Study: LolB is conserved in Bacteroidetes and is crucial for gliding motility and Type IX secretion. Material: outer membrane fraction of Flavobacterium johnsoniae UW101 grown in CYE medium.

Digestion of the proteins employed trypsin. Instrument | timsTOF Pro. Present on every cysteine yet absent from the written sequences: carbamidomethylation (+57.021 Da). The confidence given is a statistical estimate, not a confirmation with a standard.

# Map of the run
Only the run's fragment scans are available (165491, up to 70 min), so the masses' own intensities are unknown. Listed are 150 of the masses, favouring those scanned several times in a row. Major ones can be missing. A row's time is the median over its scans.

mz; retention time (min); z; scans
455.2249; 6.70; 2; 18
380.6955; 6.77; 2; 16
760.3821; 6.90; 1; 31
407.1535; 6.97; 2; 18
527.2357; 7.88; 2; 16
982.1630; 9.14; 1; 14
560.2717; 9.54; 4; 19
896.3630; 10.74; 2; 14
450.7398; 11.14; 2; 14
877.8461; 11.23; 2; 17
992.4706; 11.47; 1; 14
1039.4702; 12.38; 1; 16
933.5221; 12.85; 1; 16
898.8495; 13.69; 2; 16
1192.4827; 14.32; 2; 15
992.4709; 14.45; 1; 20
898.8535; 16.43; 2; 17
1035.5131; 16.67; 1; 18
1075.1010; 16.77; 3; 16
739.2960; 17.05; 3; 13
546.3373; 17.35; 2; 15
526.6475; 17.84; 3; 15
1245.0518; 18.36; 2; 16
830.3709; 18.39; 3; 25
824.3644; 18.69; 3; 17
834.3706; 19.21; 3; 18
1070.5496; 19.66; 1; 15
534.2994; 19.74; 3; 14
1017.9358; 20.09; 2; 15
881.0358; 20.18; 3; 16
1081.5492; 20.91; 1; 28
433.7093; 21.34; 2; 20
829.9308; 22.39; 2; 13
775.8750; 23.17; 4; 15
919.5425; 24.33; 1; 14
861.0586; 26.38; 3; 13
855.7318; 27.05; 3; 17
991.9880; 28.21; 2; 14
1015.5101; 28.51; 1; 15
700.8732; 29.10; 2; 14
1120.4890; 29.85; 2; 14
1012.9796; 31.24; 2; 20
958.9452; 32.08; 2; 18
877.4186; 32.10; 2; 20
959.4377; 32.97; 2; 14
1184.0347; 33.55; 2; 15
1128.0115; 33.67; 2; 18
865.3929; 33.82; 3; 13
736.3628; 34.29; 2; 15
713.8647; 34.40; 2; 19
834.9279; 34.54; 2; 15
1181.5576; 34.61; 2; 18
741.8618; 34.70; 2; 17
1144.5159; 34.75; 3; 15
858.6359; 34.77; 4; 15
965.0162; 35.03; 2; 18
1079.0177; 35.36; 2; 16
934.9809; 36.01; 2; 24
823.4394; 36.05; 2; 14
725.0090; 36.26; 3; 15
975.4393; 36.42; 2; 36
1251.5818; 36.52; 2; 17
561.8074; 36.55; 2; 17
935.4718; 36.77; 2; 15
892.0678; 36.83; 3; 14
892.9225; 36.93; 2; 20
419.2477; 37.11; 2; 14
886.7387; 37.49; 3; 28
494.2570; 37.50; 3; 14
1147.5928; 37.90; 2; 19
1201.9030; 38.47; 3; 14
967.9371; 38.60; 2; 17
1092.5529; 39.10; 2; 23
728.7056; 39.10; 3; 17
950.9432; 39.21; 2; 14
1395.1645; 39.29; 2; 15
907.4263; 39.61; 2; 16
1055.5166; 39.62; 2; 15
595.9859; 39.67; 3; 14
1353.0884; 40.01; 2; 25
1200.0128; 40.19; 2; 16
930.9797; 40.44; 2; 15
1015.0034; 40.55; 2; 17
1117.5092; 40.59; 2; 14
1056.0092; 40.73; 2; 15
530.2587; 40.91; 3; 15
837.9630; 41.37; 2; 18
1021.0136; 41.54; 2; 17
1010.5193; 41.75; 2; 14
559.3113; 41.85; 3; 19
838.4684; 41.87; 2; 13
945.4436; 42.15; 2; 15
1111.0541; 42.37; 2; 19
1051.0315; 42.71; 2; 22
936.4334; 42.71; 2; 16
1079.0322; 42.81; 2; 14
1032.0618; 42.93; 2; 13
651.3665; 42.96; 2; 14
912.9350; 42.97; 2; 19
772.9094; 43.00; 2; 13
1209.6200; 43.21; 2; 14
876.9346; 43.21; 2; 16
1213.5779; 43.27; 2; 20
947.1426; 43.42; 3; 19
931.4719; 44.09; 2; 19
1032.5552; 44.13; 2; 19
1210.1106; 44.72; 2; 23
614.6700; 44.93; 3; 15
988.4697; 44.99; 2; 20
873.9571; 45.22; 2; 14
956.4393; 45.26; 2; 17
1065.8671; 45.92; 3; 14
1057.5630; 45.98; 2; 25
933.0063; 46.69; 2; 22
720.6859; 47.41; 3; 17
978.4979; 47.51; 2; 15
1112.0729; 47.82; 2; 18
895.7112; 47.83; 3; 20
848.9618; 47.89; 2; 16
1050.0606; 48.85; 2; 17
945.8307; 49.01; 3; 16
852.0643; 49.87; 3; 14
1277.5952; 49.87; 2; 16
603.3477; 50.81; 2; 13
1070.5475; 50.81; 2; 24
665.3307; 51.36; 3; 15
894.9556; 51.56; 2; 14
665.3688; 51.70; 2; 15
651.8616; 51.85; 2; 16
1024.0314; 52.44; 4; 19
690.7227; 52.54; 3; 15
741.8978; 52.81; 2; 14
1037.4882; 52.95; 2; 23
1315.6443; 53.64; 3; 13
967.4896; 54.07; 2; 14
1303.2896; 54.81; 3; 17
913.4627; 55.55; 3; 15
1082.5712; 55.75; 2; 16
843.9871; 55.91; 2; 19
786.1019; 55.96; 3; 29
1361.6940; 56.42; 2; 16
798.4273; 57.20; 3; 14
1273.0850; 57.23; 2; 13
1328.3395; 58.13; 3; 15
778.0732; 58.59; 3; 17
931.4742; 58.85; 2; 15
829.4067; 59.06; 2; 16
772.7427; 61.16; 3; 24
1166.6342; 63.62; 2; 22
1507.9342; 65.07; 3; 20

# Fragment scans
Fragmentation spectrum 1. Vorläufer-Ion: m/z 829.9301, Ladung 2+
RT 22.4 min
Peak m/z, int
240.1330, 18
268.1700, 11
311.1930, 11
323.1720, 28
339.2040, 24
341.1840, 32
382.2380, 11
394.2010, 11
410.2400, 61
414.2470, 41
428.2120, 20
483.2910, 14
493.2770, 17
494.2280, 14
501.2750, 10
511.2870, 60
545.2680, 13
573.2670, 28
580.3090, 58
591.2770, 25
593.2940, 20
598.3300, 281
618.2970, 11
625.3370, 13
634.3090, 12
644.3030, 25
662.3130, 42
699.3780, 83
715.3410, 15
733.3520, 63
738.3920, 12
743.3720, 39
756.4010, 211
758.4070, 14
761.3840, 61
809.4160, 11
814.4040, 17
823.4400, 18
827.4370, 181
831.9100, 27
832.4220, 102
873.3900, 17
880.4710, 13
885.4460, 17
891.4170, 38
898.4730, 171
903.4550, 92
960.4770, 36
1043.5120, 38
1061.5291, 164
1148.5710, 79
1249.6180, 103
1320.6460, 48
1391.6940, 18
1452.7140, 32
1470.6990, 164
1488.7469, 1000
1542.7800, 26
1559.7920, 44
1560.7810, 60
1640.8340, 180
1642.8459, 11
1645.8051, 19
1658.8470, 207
Marked peaks:
1488.7469,y16+
756.4010,y8+
1658.8470,precursor+
827.4370,y9+
898.4730,y10+
1061.5291,b12+
1249.6180,y13+
832.4220,b9+
903.4550,b10+
699.3780,y7+
1148.5710,y12+
410.2400,b5+
761.3840,b8+
511.2870,b6+
580.3090,b7-H2O+
1320.6460,y14+
1559.7920,y17+
414.2470,y4+
743.3720,b8-H2O+
1043.5120,b12-H2O+
960.4770,b11+
341.1840,int(PAAT)
591.2770,int(PAATSY)
339.2040,b4+
428.2120,int(PAATS)
240.1330,int(APA)
1391.6940,y15+
814.4040,b9-H2O+
493.2770,b6-H2O+
885.4460,b10-H2O+
483.2910,a6+
880.4710,y10-H2O+
738.3920,y8-H2O+
268.1700,b3+
501.2750,y5+
Best candidate: VAPAATSYAAGTPSPAAR
Estimated probability: 99%
Other candidates: none close

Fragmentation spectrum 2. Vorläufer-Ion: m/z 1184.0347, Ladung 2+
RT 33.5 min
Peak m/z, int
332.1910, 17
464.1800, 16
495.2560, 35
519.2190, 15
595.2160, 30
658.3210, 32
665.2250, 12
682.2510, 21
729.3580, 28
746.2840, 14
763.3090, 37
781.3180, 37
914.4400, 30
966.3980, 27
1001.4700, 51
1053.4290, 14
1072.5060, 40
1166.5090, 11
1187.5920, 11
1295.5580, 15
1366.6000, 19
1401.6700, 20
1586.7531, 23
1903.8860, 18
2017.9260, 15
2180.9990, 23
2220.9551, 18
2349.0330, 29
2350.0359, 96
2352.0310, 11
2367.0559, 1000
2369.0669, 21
Marked peaks:
2367.0559,precursor+
1001.4700,y9+
1072.5060,y10+
781.3180,b7+
763.3090,b7-H2O+
495.2560,y4+
658.3210,y5+
914.4400,y8+
595.2160,b5+
729.3580,y6+
966.3980,b9+
1586.7531,y15+
2180.9990,y20+
682.2510,b6+
1401.6700,y13+
1366.6000,b13+
1903.8860,y18+
2220.9551,b21+
332.1910,y3+
464.1800,b4+
2017.9260,y19+
1295.5580,b12+
1053.4290,b10+
665.2250,b6-NH3+
Best candidate: ADYNMSVGQSELASGQAYYNAK
Estimated probability: 99%
Other candidates: none close

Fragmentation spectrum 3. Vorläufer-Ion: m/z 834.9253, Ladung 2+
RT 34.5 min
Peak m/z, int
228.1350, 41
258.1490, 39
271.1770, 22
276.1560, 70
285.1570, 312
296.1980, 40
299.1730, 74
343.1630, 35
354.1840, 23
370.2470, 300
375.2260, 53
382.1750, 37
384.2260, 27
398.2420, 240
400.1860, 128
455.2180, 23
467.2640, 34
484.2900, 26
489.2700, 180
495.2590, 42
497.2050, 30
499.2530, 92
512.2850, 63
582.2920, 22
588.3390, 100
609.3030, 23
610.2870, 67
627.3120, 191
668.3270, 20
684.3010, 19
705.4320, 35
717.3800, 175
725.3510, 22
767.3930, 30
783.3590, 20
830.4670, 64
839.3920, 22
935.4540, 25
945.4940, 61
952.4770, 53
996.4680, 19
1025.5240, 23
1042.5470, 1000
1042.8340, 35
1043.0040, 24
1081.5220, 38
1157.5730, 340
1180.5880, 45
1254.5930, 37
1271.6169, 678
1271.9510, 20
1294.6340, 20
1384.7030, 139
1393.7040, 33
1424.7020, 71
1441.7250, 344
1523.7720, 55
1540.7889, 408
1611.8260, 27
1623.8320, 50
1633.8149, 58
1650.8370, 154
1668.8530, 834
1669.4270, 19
Marked peaks:
1042.5470,y9+
1668.8530,precursor+
1271.6169,y11+
1540.7889,y14+
1441.7250,y13+
1157.5730,y10+
285.1570,b4+
370.2470,a5+
398.2420,b5+
627.3120,b7+
489.2700,y4+
717.3800,y6+
1384.7030,y12+
400.1860,int(GIND)
588.3390,y5+
1424.7020,y13-NH3+
276.1560,y2+
610.2870,b7-NH3+
830.4670,y7+
512.2850,b6+
945.4940,y8+
1523.7720,y14-NH3+
375.2260,y3+
952.4770,b10+
1180.5880,b12+
495.2590,b6-NH3+
228.1350,b3+
258.1490,y2-H2O+
1081.5220,b11+
1254.5930,y11-NH3+
343.1630,int(IND)
1393.7040,b14+
384.2260,int(VGIN)
1611.8260,y15+
484.2900,a6+
935.4540,b10-NH3+
455.2180,int(PDIE)
1025.5240,y9-NH3+
609.3030,b7-H2O+
839.3920,b9+
1294.6340,b13+
668.3270,int(PDIEVN)
Best candidate: GAVGINDPDIEVNVEK
Estimated probability: 99%
Other candidates: none close

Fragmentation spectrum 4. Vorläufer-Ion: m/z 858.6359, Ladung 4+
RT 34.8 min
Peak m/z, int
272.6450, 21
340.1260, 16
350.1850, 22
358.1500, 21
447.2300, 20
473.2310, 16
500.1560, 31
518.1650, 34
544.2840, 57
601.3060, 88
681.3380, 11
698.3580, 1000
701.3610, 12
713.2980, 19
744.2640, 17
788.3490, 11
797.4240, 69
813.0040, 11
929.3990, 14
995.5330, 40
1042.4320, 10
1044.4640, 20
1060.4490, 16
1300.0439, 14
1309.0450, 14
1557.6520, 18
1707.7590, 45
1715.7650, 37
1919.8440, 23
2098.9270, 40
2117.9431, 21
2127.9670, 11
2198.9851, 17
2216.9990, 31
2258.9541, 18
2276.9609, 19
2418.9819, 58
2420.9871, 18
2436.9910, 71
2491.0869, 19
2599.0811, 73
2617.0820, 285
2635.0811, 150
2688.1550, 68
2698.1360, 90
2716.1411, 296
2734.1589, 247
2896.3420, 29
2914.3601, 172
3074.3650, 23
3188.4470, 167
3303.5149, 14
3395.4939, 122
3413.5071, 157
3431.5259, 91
Marked peaks:
698.3580,y7+
2716.1411,b25-H2O+
2617.0820,b24-H2O+
2734.1589,b25+
2914.3601,y27+
3188.4470,y30+
2635.0811,b24+
3431.5259,precursor+
601.3060,y6+
2436.9910,b22+
797.4240,y8+
2418.9819,b22-H2O+
544.2840,y5+
995.5330,y10+
518.1650,b5+
500.1560,b5-H2O+
2896.3420,y27-H2O+
3074.3650,y28+
272.6450,y5++
1044.4640,y29+++
447.2300,y4+
2276.9609,b21+
1557.6520,b15-H2O+
2258.9541,b21-H2O+
744.2640,b7-H2O+
340.1260,b4-H2O+
1309.0450,b24-H2O++
813.0040,b22+++
788.3490,b15++
681.3380,y7-NH3+
2127.9670,y20+
Best candidate: ENGGCPFLDADKDGVLDKDDDCPTVPGPASNR
Estimated probability: 90%
Other candidates: none close

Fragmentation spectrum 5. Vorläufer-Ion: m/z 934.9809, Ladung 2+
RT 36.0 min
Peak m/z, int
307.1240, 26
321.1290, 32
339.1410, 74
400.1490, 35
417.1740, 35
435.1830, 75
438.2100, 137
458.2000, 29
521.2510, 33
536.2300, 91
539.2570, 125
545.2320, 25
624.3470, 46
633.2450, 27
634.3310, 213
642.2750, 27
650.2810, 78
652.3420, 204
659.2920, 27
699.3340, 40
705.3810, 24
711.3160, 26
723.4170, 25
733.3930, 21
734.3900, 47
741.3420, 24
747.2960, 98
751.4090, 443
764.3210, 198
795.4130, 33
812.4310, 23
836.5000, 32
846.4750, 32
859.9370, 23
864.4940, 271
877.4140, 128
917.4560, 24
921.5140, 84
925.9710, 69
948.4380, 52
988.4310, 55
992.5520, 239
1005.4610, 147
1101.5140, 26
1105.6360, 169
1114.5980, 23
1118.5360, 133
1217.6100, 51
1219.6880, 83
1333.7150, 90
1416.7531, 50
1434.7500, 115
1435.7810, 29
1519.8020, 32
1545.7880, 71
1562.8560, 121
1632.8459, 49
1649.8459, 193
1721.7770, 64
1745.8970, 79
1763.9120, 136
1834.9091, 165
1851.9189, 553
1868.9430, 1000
Marked peaks:
1868.9430,precursor+
751.4090,b7+
864.4940,b8+
992.5520,b10+
634.3310,b6-H2O+
652.3420,b6+
764.3210,y7+
1649.8459,b16+
1105.6360,b11+
1005.4610,y10+
438.2100,b4+
1763.9120,b17+
1118.5360,y11+
539.2570,b5+
747.2960,y7-NH3+
536.2300,y5+
1333.7150,b13+
921.5140,b9+
1219.6880,b12+
1745.8970,b17-H2O+
650.2810,y6+
435.1830,y4+
339.1410,b3+
1545.7880,b15-NH3+
925.9710,precursor-H2O++
988.4310,y10-NH3+
948.4380,y9+
1217.6100,y12+
1416.7531,b14-H2O+
1632.8459,b16-NH3+
734.3900,b7-NH3+
624.3470,a6+
417.1740,y4-H2O+
521.2510,b5-H2O+
321.1290,b3-H2O+
846.4750,b8-H2O+
836.5000,a8+
458.2000,int(NNTQ)
633.2450,y6-NH3+
307.1240,y3+
1101.5140,y11-NH3+
723.4170,a7+
733.3930,b7-H2O+
Best candidate: SNHVTIVLGAINNTQSNS
Estimated probability: 99%
Other candidates: none close

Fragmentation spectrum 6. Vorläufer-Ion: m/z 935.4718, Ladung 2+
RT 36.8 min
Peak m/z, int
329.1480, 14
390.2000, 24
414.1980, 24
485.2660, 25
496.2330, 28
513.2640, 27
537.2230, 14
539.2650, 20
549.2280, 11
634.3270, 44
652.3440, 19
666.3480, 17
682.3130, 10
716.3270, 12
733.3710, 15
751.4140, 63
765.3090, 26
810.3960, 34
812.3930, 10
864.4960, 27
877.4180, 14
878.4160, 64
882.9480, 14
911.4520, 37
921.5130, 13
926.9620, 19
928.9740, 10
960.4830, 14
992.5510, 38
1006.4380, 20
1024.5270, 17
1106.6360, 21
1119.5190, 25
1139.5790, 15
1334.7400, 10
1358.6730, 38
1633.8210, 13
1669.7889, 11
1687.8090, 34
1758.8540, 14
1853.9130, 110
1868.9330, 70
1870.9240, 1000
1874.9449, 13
Marked peaks:
1358.6730,y12+
911.4520,y8+
810.3960,y7+
485.2660,y4-H2O+
390.2000,y3+
926.9620,precursor-NH3++
666.3480,y5+
1024.5270,y9+
Best candidate: LANNVGYNLTGSYLNEK
Estimated probability: 90%
Other candidates: none close
Likely interfering peptide: SNHVTIVLGAINNTQSNS, charge 2, m/z 934.98; its peaks: b6+ 652.3440, b7+ 751.4140, b8+ 864.4960, b9+ 921.5130, b10+ 992.5510

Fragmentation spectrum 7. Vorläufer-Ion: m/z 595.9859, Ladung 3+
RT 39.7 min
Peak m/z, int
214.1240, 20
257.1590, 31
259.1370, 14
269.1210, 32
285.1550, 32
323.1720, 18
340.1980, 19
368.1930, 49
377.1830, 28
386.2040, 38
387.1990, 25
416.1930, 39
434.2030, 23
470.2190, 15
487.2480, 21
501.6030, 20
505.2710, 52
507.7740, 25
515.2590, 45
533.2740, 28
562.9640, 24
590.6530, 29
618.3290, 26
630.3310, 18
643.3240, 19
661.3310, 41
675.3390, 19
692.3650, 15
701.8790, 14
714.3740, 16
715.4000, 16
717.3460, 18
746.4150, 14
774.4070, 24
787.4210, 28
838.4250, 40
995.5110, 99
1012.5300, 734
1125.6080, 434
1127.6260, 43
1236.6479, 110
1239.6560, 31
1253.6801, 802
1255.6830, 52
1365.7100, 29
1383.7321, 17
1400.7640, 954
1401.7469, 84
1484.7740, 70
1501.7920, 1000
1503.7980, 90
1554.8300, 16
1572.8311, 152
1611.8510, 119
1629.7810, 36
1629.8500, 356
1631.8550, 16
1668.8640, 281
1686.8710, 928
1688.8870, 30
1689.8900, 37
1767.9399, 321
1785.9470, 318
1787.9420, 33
Marked peaks:
1501.7920,y12+
1686.8710,y15+
1253.6801,y10+
1012.5300,y8+
1125.6080,y9+
1629.8500,y14+
1785.9470,precursor+
1668.8640,y15-H2O+
1572.8311,y13+
1236.6479,y10-NH3+
995.5110,y8-NH3+
1484.7740,y12-NH3+
368.1930,b5-H2O+
515.2590,b6-H2O+
661.3310,b7+
386.2040,b5+
285.1550,b4+
257.1590,a4+
533.2740,b6+
377.1830,int(TFQ)
387.1990,y3+
774.4070,b8+
562.9640,y15+++
643.3240,b7-H2O+
1383.7321,y11-NH3+
1554.8300,y13-H2O+
692.3650,y11-NH3++
746.4150,a8+
Best candidate: VGGATFQIPMQIRPDR
Estimated probability: 99%
Other candidates: none close

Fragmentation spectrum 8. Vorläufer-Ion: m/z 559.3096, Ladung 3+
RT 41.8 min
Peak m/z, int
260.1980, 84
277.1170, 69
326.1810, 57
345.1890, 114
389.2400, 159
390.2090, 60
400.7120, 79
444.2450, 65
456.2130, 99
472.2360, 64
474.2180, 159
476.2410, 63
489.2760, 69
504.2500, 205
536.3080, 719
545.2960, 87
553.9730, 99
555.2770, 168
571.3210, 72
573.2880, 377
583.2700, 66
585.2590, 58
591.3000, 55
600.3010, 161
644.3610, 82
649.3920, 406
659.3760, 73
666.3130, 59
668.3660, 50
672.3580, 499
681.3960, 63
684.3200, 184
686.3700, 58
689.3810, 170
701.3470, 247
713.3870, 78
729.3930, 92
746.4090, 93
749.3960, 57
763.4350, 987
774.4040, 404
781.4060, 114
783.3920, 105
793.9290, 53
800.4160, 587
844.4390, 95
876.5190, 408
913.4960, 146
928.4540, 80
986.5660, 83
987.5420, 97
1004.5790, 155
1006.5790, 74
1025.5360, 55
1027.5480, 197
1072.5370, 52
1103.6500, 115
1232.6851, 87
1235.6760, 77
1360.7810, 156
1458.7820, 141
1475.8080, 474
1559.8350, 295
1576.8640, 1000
Marked peaks:
1576.8640,y13+
763.4350,y6+
536.3080,y4+
800.4160,b7+
672.3580,b6+
1475.8080,y12+
876.5190,y7+
649.3920,y5+
573.2880,b5+
1559.8350,y13-NH3+
1027.5480,b9+
555.2770,b5-H2O+
389.2400,y3+
474.2180,int(TDKE)
1360.7810,y11+
1004.5790,y8+
913.4960,b8+
1458.7820,y12-NH3+
1103.6500,y9+
783.3920,b7-NH3+
987.5420,y8-NH3+
746.4090,y6-NH3+
1232.6851,y10+
545.2960,a5+
260.1980,y2+
986.5660,y8-H2O+
644.3610,a6+
400.7120,b7++
277.1170,int(FE)
444.2450,b4+
Best candidate: VTDKEVQINIFEIK
Estimated probability: 99%
Other candidates: none close

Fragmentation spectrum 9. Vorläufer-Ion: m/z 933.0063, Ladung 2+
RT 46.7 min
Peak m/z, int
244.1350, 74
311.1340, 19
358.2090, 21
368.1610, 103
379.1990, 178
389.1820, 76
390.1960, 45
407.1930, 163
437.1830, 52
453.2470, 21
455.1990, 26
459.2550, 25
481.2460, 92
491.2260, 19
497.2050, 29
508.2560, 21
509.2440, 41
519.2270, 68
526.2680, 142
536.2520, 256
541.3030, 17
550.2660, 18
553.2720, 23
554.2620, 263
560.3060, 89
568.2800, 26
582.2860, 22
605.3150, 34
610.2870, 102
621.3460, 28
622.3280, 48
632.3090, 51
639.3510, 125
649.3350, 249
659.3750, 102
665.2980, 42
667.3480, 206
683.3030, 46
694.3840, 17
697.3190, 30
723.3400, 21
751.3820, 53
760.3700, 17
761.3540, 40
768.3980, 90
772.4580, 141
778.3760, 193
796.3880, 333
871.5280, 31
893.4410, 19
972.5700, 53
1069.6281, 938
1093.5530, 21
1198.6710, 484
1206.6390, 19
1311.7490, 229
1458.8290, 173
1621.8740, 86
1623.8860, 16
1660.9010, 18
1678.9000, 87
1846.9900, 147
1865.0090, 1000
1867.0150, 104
Marked peaks:
1865.0090,precursor+
1069.6281,y10+
1198.6710,y11+
796.3880,b7+
554.2620,b5+
536.2520,b5-H2O+
649.3350,b6-H2O+
1311.7490,y12+
667.3480,b6+
778.3760,b7-H2O+
379.1990,a4+
1458.8290,y13+
407.1930,b4+
526.2680,a5+
772.4580,y7+
639.3510,a6+
368.1610,int(GYF)
659.3750,y6+
481.2460,int(GYFI)
768.3980,a7+
560.3060,y5+
1678.9000,y15+
389.1820,b4-H2O+
972.5700,y9+
871.5280,y8+
459.2550,y4+
358.2090,y3+
1093.5530,b10+
893.4410,b8+
1206.6390,b11+
1660.9010,y15-H2O+
Best candidate: SVGYFIEPTVIVTTNPK
Estimated probability: 99%
Other candidates: none close

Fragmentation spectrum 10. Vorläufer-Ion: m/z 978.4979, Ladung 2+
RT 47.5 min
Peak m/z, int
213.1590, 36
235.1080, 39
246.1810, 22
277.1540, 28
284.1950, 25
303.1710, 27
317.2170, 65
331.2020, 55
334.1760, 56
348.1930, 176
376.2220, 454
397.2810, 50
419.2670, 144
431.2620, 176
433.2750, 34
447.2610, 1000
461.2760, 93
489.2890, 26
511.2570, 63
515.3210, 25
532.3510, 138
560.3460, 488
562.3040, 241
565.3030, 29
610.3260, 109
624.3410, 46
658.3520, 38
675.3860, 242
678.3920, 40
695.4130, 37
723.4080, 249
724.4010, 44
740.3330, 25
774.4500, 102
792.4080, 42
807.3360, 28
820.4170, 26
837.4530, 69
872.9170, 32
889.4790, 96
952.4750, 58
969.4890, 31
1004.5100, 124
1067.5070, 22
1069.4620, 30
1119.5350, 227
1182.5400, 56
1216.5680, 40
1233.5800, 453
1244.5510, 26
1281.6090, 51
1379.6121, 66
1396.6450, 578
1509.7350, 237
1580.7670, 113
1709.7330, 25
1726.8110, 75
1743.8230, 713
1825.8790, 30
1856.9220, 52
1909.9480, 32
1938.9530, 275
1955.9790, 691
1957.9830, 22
Marked peaks:
447.2610,b4+
1743.8230,y15+
1955.9790,precursor+
1396.6450,y12+
560.3460,b5+
376.2220,b3+
1233.5800,y11+
723.4080,b6+
675.3860,y6+
562.3040,y5+
1509.7350,y13+
1119.5350,y10+
431.2620,y4+
348.1930,int(IYA)
419.2670,a4+
532.3510,a5+
1004.5100,y9+
1580.7670,y14+
774.4500,y7+
889.4790,y8+
461.2760,int(IYAI)
1726.8110,y15-NH3+
837.4530,b7+
1379.6121,y12-NH3+
317.2170,y3+
511.2570,int(YAIY)
952.4750,b8+
1182.5400,b10+
1856.9220,y16+
1281.6090,b11+
1216.5680,y11-NH3+
235.1080,int(YA)
658.3520,y6-NH3+
695.4130,a6+
213.1590,b2+
969.4890,precursor-H2O++
277.1540,int(IY)
820.4170,b7-NH3+
246.1810,y2+
1067.5070,b9+
Best candidate: VIYAIYNDDDVLMNAVK
Estimated probability: 99%
Other candidates: none close

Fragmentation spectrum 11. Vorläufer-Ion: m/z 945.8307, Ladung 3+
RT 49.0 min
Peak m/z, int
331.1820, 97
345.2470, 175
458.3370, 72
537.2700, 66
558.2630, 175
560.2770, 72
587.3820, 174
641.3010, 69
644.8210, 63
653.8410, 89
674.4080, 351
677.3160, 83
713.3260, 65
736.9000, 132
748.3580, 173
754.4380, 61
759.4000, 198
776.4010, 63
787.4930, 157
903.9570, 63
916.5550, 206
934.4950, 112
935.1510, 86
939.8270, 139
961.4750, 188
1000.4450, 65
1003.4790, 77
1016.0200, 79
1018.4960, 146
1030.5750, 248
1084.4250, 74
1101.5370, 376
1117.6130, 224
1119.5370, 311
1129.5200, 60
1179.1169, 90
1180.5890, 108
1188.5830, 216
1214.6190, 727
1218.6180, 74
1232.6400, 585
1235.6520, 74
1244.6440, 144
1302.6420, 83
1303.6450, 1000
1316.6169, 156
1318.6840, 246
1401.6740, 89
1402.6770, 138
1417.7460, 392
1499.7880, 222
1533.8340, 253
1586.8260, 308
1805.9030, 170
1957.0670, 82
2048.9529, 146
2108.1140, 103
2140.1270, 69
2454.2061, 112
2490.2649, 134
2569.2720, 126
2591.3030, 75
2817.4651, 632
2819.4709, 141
Marked peaks:
1303.6450,b14+
1214.6190,b13-H2O+
1232.6400,b13+
1101.5370,b12-H2O+
674.4080,y6+
1119.5370,b12+
1586.8260,b17-H2O+
1030.5750,y9+
1318.6840,y12+
1117.6130,y10+
1499.7880,b16-H2O+
961.4750,b10+
558.2630,b6-H2O+
345.2470,y3+
587.3820,y5+
748.3580,b8+
1805.9030,b19+
787.4930,y7+
1018.4960,b11+
2048.9529,b21+
1244.6440,y25++
939.8270,precursor-H2O+++
1179.1169,y24-NH3++
677.3160,b7+
1957.0670,y19-NH3+
1235.6520,y25-H2O++
458.3370,y4+
Best candidate: FTVNGGTANVGTIALTSNSNELSEIVVK
Estimated probability: 99%
Other candidates: none close

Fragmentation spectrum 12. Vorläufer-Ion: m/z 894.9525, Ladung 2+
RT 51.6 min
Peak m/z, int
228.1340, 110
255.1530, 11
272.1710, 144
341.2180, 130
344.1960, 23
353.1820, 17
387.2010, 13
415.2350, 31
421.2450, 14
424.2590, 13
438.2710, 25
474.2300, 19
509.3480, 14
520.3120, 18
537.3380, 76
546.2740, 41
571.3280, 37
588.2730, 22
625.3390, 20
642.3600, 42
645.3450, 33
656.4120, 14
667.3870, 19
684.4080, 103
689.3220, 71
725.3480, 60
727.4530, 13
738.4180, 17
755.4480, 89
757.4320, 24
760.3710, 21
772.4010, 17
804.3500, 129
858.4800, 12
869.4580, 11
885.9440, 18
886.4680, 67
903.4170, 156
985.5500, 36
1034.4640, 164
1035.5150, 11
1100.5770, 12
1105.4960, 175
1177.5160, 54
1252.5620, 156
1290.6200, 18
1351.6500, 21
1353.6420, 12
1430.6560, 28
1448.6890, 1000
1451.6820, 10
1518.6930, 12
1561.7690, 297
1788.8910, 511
Marked peaks:
1448.6890,y13+
1788.8910,precursor+
1561.7690,y14+
1105.4960,y10+
1034.4640,y9+
1252.5620,y11+
903.4170,y8+
272.1710,y2+
341.2180,b3+
804.3500,y7+
228.1340,b2+
684.4080,b6+
755.4480,b7+
537.3380,b5+
689.3220,y6+
546.2740,int(PVFAM)
985.5500,b9+
645.3450,int(PVFAMV)
415.2350,int(PVFA)
1430.6560,y13-H2O+
438.2710,b4+
344.1960,int(PVF)
588.2730,y5+
667.3870,b6-NH3+
474.2300,y4+
885.9440,precursor-H2O++
520.3120,b5-NH3+
738.4180,b7-NH3+
421.2450,b4-NH3+
509.3480,a5+
656.4120,a6+
727.4530,a7+
387.2010,y3+
1100.5770,b10+
869.4580,b8-NH3+
Best candidate: LNIPVFAMVDTNSDPR
Estimated probability: 98%
Other candidates: none close

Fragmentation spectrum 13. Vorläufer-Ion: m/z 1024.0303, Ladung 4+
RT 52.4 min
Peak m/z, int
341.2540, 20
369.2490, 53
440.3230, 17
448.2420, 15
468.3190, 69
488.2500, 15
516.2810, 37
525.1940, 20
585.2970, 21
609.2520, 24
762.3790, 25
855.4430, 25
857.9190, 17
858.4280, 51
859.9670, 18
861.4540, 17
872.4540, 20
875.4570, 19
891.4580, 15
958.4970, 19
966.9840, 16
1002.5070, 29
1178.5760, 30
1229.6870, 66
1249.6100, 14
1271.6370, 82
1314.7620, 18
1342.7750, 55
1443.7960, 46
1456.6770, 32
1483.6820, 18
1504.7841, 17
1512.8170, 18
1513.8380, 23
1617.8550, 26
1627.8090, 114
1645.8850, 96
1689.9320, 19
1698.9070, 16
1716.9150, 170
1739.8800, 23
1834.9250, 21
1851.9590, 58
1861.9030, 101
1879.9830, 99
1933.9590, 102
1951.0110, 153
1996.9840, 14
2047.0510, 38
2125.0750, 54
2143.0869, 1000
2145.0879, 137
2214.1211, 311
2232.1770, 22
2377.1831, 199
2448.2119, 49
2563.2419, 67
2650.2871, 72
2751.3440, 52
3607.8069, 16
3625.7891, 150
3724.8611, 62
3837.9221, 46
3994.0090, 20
Marked peaks:
2143.0869,y21+
2214.1211,y22+
2377.1831,y23+
1716.9150,b17+
1951.0110,b19+
3625.7891,y35+
1627.8090,y16+
1861.9030,y18+
1879.9830,b18+
1645.8850,b16+
1271.6370,y12+
2650.2871,y26+
468.3190,b5+
2563.2419,y25+
1229.6870,b12+
3724.8611,y36+
1342.7750,b13+
2125.0750,y21-H2O+
369.2490,b4+
2751.3440,y27+
2448.2119,y24+
3837.9221,y37+
2047.0510,precursor++
516.2810,int(PIAFS)
1002.5070,y9+
855.4430,y8+
2232.1770,b22+
585.2970,y5+
3994.0090,y39+
341.2540,a4+
857.9190,y17++
440.3230,a5+
966.9840,y19++
1698.9070,b17-H2O+
3607.8069,y35-H2O+
448.2420,y4+
Best candidate: VGVLVPIHGDLEITSDAYAPIAFSPTGTPTAFGNVHSVDK
Estimated probability: 99%
Other candidates: none close

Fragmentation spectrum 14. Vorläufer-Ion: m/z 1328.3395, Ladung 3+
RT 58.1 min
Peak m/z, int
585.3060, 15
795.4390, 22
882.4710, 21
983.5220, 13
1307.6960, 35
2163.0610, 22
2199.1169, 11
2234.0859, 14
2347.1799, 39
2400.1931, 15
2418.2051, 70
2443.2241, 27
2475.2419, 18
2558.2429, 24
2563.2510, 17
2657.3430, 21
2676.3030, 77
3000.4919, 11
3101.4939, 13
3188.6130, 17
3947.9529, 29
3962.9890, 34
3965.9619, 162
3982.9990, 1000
Marked peaks:
3982.9990,precursor+
2676.3030,b26+
2418.2051,b23+
2347.1799,b22+
1307.6960,y12+
2443.2241,y23+
2558.2429,y24+
2163.0610,b20+
795.4390,y7+
882.4710,y8+
2657.3430,y25+
2475.2419,b24+
3188.6130,b31+
585.3060,y5+
2400.1931,b23-H2O+
2234.0859,b21+
983.5220,y9+
3101.4939,b30+
2199.1169,y21+
3000.4919,b29+
Best candidate: TTVTNFGLAHVANVDPFYNTALAGSNPNLTSPLSFGFK
Estimated probability: 90%
Other candidates: none close

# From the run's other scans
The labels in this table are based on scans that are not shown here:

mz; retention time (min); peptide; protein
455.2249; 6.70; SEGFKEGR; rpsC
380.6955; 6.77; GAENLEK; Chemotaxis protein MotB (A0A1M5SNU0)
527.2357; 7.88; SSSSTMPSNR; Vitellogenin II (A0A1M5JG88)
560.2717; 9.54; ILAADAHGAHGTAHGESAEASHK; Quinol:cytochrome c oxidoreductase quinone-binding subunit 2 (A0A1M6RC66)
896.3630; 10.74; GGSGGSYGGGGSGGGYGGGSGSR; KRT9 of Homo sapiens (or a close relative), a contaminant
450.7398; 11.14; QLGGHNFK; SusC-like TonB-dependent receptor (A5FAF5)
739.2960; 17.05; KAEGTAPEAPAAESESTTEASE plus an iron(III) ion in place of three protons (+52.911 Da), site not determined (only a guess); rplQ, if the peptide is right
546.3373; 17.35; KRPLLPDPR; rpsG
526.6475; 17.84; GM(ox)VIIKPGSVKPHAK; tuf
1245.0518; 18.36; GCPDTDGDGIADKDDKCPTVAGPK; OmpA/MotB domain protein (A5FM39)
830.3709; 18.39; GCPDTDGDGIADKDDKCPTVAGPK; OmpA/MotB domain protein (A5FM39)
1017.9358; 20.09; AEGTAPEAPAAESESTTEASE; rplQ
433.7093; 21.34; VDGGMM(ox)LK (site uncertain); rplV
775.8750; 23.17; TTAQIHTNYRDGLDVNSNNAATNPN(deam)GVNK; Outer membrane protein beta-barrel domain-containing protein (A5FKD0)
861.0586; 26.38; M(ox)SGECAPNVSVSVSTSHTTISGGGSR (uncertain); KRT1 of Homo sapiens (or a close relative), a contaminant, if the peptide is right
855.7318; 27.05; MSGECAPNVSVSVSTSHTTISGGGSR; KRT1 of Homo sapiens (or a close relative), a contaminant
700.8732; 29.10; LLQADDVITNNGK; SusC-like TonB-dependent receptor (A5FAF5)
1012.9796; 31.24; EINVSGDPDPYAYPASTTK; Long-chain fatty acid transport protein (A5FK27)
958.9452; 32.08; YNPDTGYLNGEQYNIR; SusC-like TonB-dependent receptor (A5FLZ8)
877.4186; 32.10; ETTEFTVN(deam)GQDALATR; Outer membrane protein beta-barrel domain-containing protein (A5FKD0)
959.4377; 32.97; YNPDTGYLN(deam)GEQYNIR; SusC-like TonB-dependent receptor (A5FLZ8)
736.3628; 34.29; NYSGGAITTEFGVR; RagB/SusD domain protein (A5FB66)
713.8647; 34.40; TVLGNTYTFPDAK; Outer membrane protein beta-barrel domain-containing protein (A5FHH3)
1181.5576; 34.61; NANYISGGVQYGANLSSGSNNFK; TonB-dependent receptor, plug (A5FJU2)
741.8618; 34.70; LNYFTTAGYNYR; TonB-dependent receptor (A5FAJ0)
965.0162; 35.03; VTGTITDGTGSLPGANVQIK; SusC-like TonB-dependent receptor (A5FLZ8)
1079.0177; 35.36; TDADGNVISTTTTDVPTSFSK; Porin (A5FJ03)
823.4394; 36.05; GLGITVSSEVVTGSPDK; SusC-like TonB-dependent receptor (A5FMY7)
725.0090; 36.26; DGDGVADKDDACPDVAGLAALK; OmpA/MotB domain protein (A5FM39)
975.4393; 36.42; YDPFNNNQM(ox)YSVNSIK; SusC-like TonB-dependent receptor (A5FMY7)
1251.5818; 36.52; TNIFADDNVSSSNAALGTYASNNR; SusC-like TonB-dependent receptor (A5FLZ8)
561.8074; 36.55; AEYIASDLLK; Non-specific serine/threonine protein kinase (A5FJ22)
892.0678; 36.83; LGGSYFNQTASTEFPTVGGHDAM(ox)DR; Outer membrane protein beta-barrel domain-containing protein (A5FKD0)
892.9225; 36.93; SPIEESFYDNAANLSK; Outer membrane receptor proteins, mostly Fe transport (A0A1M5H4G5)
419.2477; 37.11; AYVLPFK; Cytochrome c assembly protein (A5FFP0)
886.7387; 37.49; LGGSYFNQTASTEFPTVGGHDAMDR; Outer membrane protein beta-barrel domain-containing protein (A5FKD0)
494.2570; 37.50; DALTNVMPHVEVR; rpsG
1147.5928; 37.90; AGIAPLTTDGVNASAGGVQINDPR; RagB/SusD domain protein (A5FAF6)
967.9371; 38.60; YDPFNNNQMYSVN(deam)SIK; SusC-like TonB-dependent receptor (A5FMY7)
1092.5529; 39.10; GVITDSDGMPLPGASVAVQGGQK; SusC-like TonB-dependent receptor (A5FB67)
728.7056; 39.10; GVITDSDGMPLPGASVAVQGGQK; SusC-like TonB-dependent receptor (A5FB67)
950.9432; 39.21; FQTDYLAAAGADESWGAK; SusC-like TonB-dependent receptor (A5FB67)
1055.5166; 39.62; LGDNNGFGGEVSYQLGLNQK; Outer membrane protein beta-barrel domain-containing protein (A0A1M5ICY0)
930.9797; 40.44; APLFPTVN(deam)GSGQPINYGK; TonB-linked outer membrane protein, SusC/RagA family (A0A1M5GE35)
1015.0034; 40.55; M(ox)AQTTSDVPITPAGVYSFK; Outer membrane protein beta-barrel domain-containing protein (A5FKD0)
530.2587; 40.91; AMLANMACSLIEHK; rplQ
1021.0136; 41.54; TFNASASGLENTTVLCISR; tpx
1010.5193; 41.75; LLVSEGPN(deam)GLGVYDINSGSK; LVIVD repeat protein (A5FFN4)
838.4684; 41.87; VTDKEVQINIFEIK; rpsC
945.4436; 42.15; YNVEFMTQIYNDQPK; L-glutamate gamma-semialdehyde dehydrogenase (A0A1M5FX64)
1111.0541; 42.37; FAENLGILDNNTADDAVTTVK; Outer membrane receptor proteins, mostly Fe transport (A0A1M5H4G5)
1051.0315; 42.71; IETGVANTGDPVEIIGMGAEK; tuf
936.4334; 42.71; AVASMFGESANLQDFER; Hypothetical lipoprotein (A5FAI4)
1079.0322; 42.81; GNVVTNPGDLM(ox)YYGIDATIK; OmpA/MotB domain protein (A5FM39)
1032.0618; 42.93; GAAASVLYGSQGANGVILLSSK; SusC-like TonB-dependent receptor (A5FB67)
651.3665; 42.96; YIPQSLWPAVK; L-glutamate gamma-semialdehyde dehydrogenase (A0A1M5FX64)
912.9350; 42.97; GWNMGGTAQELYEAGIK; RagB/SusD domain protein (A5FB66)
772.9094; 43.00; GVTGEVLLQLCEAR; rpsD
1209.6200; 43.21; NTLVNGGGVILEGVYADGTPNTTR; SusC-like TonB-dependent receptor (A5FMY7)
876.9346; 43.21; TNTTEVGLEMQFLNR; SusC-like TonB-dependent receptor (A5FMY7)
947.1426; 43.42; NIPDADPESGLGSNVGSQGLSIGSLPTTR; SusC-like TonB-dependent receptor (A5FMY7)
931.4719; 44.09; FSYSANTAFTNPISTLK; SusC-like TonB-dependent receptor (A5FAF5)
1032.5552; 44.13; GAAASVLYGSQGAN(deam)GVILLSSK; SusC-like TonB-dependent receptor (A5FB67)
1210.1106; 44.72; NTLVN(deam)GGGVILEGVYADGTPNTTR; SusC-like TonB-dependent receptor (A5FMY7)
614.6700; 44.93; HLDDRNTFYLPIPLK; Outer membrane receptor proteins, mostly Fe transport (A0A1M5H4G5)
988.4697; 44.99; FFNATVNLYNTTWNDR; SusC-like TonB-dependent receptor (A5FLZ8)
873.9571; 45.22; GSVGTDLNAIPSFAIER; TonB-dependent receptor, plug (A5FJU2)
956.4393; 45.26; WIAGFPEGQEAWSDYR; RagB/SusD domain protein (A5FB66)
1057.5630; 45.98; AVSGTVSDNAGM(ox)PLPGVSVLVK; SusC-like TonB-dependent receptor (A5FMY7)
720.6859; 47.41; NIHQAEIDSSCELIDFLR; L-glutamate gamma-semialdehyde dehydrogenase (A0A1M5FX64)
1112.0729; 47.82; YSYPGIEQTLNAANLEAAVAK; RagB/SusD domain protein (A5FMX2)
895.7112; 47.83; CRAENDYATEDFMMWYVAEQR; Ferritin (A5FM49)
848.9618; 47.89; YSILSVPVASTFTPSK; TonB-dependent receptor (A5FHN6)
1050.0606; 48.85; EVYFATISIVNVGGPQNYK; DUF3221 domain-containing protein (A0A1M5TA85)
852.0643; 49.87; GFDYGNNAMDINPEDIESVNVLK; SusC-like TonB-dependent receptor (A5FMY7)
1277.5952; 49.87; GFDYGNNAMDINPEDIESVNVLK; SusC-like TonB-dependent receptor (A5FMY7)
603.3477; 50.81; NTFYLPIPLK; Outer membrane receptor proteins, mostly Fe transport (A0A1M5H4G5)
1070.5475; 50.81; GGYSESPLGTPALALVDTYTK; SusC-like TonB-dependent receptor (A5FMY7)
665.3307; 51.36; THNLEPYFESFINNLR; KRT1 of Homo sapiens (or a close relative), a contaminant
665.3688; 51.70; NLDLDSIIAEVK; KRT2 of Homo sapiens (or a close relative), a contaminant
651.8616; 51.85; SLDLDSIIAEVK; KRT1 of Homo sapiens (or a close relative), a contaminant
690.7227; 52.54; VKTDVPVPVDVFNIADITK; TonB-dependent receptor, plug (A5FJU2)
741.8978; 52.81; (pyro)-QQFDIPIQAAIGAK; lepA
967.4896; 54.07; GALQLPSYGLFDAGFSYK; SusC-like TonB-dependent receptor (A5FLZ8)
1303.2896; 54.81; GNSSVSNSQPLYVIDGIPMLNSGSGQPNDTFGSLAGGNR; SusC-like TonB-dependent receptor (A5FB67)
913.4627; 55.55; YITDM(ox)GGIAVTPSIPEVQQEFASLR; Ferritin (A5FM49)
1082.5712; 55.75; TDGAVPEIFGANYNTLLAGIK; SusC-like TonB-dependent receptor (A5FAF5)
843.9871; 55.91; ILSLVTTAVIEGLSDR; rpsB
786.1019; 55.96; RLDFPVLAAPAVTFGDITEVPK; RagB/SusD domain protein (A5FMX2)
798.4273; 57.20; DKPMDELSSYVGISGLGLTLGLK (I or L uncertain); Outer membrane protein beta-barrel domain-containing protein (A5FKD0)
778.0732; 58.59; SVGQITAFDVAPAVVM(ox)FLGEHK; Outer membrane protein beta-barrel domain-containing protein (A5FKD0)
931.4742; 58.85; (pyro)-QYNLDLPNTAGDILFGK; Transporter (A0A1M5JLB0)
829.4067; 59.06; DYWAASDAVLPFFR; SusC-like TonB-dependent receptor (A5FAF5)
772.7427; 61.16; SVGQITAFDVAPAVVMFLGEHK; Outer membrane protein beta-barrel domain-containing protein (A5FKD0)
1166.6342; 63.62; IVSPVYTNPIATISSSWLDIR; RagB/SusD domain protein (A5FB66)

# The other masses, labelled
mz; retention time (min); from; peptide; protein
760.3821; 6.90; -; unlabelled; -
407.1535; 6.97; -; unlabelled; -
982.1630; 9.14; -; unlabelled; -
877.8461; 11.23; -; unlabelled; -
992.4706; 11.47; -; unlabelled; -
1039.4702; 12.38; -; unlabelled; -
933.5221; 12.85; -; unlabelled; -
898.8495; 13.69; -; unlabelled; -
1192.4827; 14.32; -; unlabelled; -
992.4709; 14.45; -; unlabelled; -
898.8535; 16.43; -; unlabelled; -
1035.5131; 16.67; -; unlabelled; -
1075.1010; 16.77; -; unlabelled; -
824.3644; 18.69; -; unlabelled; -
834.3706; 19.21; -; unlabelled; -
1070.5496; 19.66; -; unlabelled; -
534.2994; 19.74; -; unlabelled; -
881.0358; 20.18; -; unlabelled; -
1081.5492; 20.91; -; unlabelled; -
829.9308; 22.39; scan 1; VAPAATSYAAGTPSPAAR; Dihydrolipoyllysine-residue succinyltransferase component of 2-oxoglutarate dehydrogenase complex (A5FKI1)
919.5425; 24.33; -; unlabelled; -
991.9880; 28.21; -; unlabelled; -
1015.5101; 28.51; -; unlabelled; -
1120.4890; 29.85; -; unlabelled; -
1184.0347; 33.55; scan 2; ADYNMSVGQSELASGQAYYNAK; TonB-dependent receptor, plug (A5FJU2)
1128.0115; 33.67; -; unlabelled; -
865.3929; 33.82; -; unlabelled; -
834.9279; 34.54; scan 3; GAVGINDPDIEVNVEK; Chemotaxis protein MotB (A0A1M5SNU0)
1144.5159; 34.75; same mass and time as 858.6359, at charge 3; ENGGCPFLDADKDGVLDKDDDCPTVPGPASNR; OmpA/MotB domain protein (A5FM39)
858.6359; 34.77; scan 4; ENGGCPFLDADKDGVLDKDDDCPTVPGPASNR; OmpA/MotB domain protein (A5FM39)
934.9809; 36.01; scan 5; SNHVTIVLGAINNTQSNS; rplV
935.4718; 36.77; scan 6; LANNVGYNLTGSYLNEK; TonB-dependent receptor (A5FHN6)
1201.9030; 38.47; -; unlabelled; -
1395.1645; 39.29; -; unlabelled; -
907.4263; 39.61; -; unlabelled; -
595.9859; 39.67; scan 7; VGGATFQIPMQIRPDR; rpsG
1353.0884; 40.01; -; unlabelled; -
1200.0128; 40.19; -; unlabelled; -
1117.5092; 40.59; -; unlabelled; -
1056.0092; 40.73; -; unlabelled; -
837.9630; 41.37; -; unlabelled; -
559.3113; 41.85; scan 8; VTDKEVQINIFEIK; rpsC
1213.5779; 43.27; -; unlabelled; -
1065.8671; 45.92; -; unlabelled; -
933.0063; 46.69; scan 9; SVGYFIEPTVIVTTNPK; L-glutamate gamma-semialdehyde dehydrogenase (A0A1M5FX64)
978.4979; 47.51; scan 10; VIYAIYNDDDVLMNAVK; Quinol:cytochrome c oxidoreductase membrane protein (A5FJF4)
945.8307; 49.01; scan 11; FTVNGGTANVGTIALTSNSNELSEIVVK; SusC-like TonB-dependent receptor (A5FLZ8)
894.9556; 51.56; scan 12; LNIPVFAMVDTNSDPR; rpsB
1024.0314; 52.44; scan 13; VGVLVPIHGDLEITSDAYAPIAFSPTGTPTAFGNVHSVDK; Outer membrane protein beta-barrel domain-containing protein (A5FKD0)
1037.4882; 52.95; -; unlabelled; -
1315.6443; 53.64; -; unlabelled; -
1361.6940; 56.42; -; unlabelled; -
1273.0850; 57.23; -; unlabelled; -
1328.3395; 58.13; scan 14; TTVTNFGLAHVANVDPFYNTALAGSNPNLTSPLSFGFK; Uncharacterized protein (A5FEB7)
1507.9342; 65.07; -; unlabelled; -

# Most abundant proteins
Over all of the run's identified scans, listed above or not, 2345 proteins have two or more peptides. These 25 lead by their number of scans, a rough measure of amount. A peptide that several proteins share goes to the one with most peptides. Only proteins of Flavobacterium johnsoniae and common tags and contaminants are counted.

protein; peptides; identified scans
RagB/SusD domain protein (Fjoh_0404, A5FMX2); 137; 1328
SusC-like TonB-dependent receptor (Fjoh_0403, A5FMY7); 233; 1255
Chemotaxis protein MotB (SAMN05444388_11065, A0A1M5SNU0); 133; 989
Ferritin (Fjoh_0690, A5FM49); 82; 864
SusC-like TonB-dependent receptor (Fjoh_0736, A5FLZ8); 184; 836
Large ribosomal subunit protein bL17 (rplQ, A5FN14); 85; 793
OmpA/MotB domain protein (Fjoh_0697, A5FM39); 150; 688
SusC-like TonB-dependent receptor (Fjoh_4559, A5FB67); 140; 662
Outer membrane protein beta-barrel domain-containing protein (Fjoh_1311, A5FKD0); 100; 639
Outer membrane receptor proteins, mostly Fe transport (SAMN05444388_101690, A0A1M5H4G5); 123; 616
RagB/SusD domain protein (Fjoh_4558, A5FB66); 92; 569
Elongation factor Tu (tuf, A5FIJ9); 88; 533
SusC-like TonB-dependent receptor (Fjoh_4814, A5FAF5); 148; 485
L-glutamate gamma-semialdehyde dehydrogenase (SAMN05444388_101152, A0A1M5FX64); 111; 474
Keratin, type II cytoskeletal 1 (KRT1, P04264, Homo sapiens), a common contaminant; 113; 454
TonB-dependent receptor, plug (Fjoh_1490, A5FJU2); 111; 421
Small ribosomal subunit protein uS7 (rpsG, A5FMY4); 52; 418
4Fe-4S ferredoxin, iron-sulfur binding domain protein (Fjoh_1635, A5FJF2); 102; 416
RagB/SusD domain protein (Fjoh_4815, A5FAF6); 106; 368
Keratin, type I cytoskeletal 9 (KRT9, P35527, Homo sapiens), a common contaminant; 69; 299
TonB-dependent receptor, plug (Fjoh_0252, A5FND7); 105; 297
Uncharacterized protein (Fjoh_3442, A5FEB7); 52; 295
DNA-directed RNA polymerase subunit beta' (rpoC, A5FIJ4); 125; 275
Small ribosomal subunit protein uS3 (rpsC, A5FMZ4); 67; 273
Small ribosomal subunit protein uS2 (rpsB, A5FJG9); 57; 273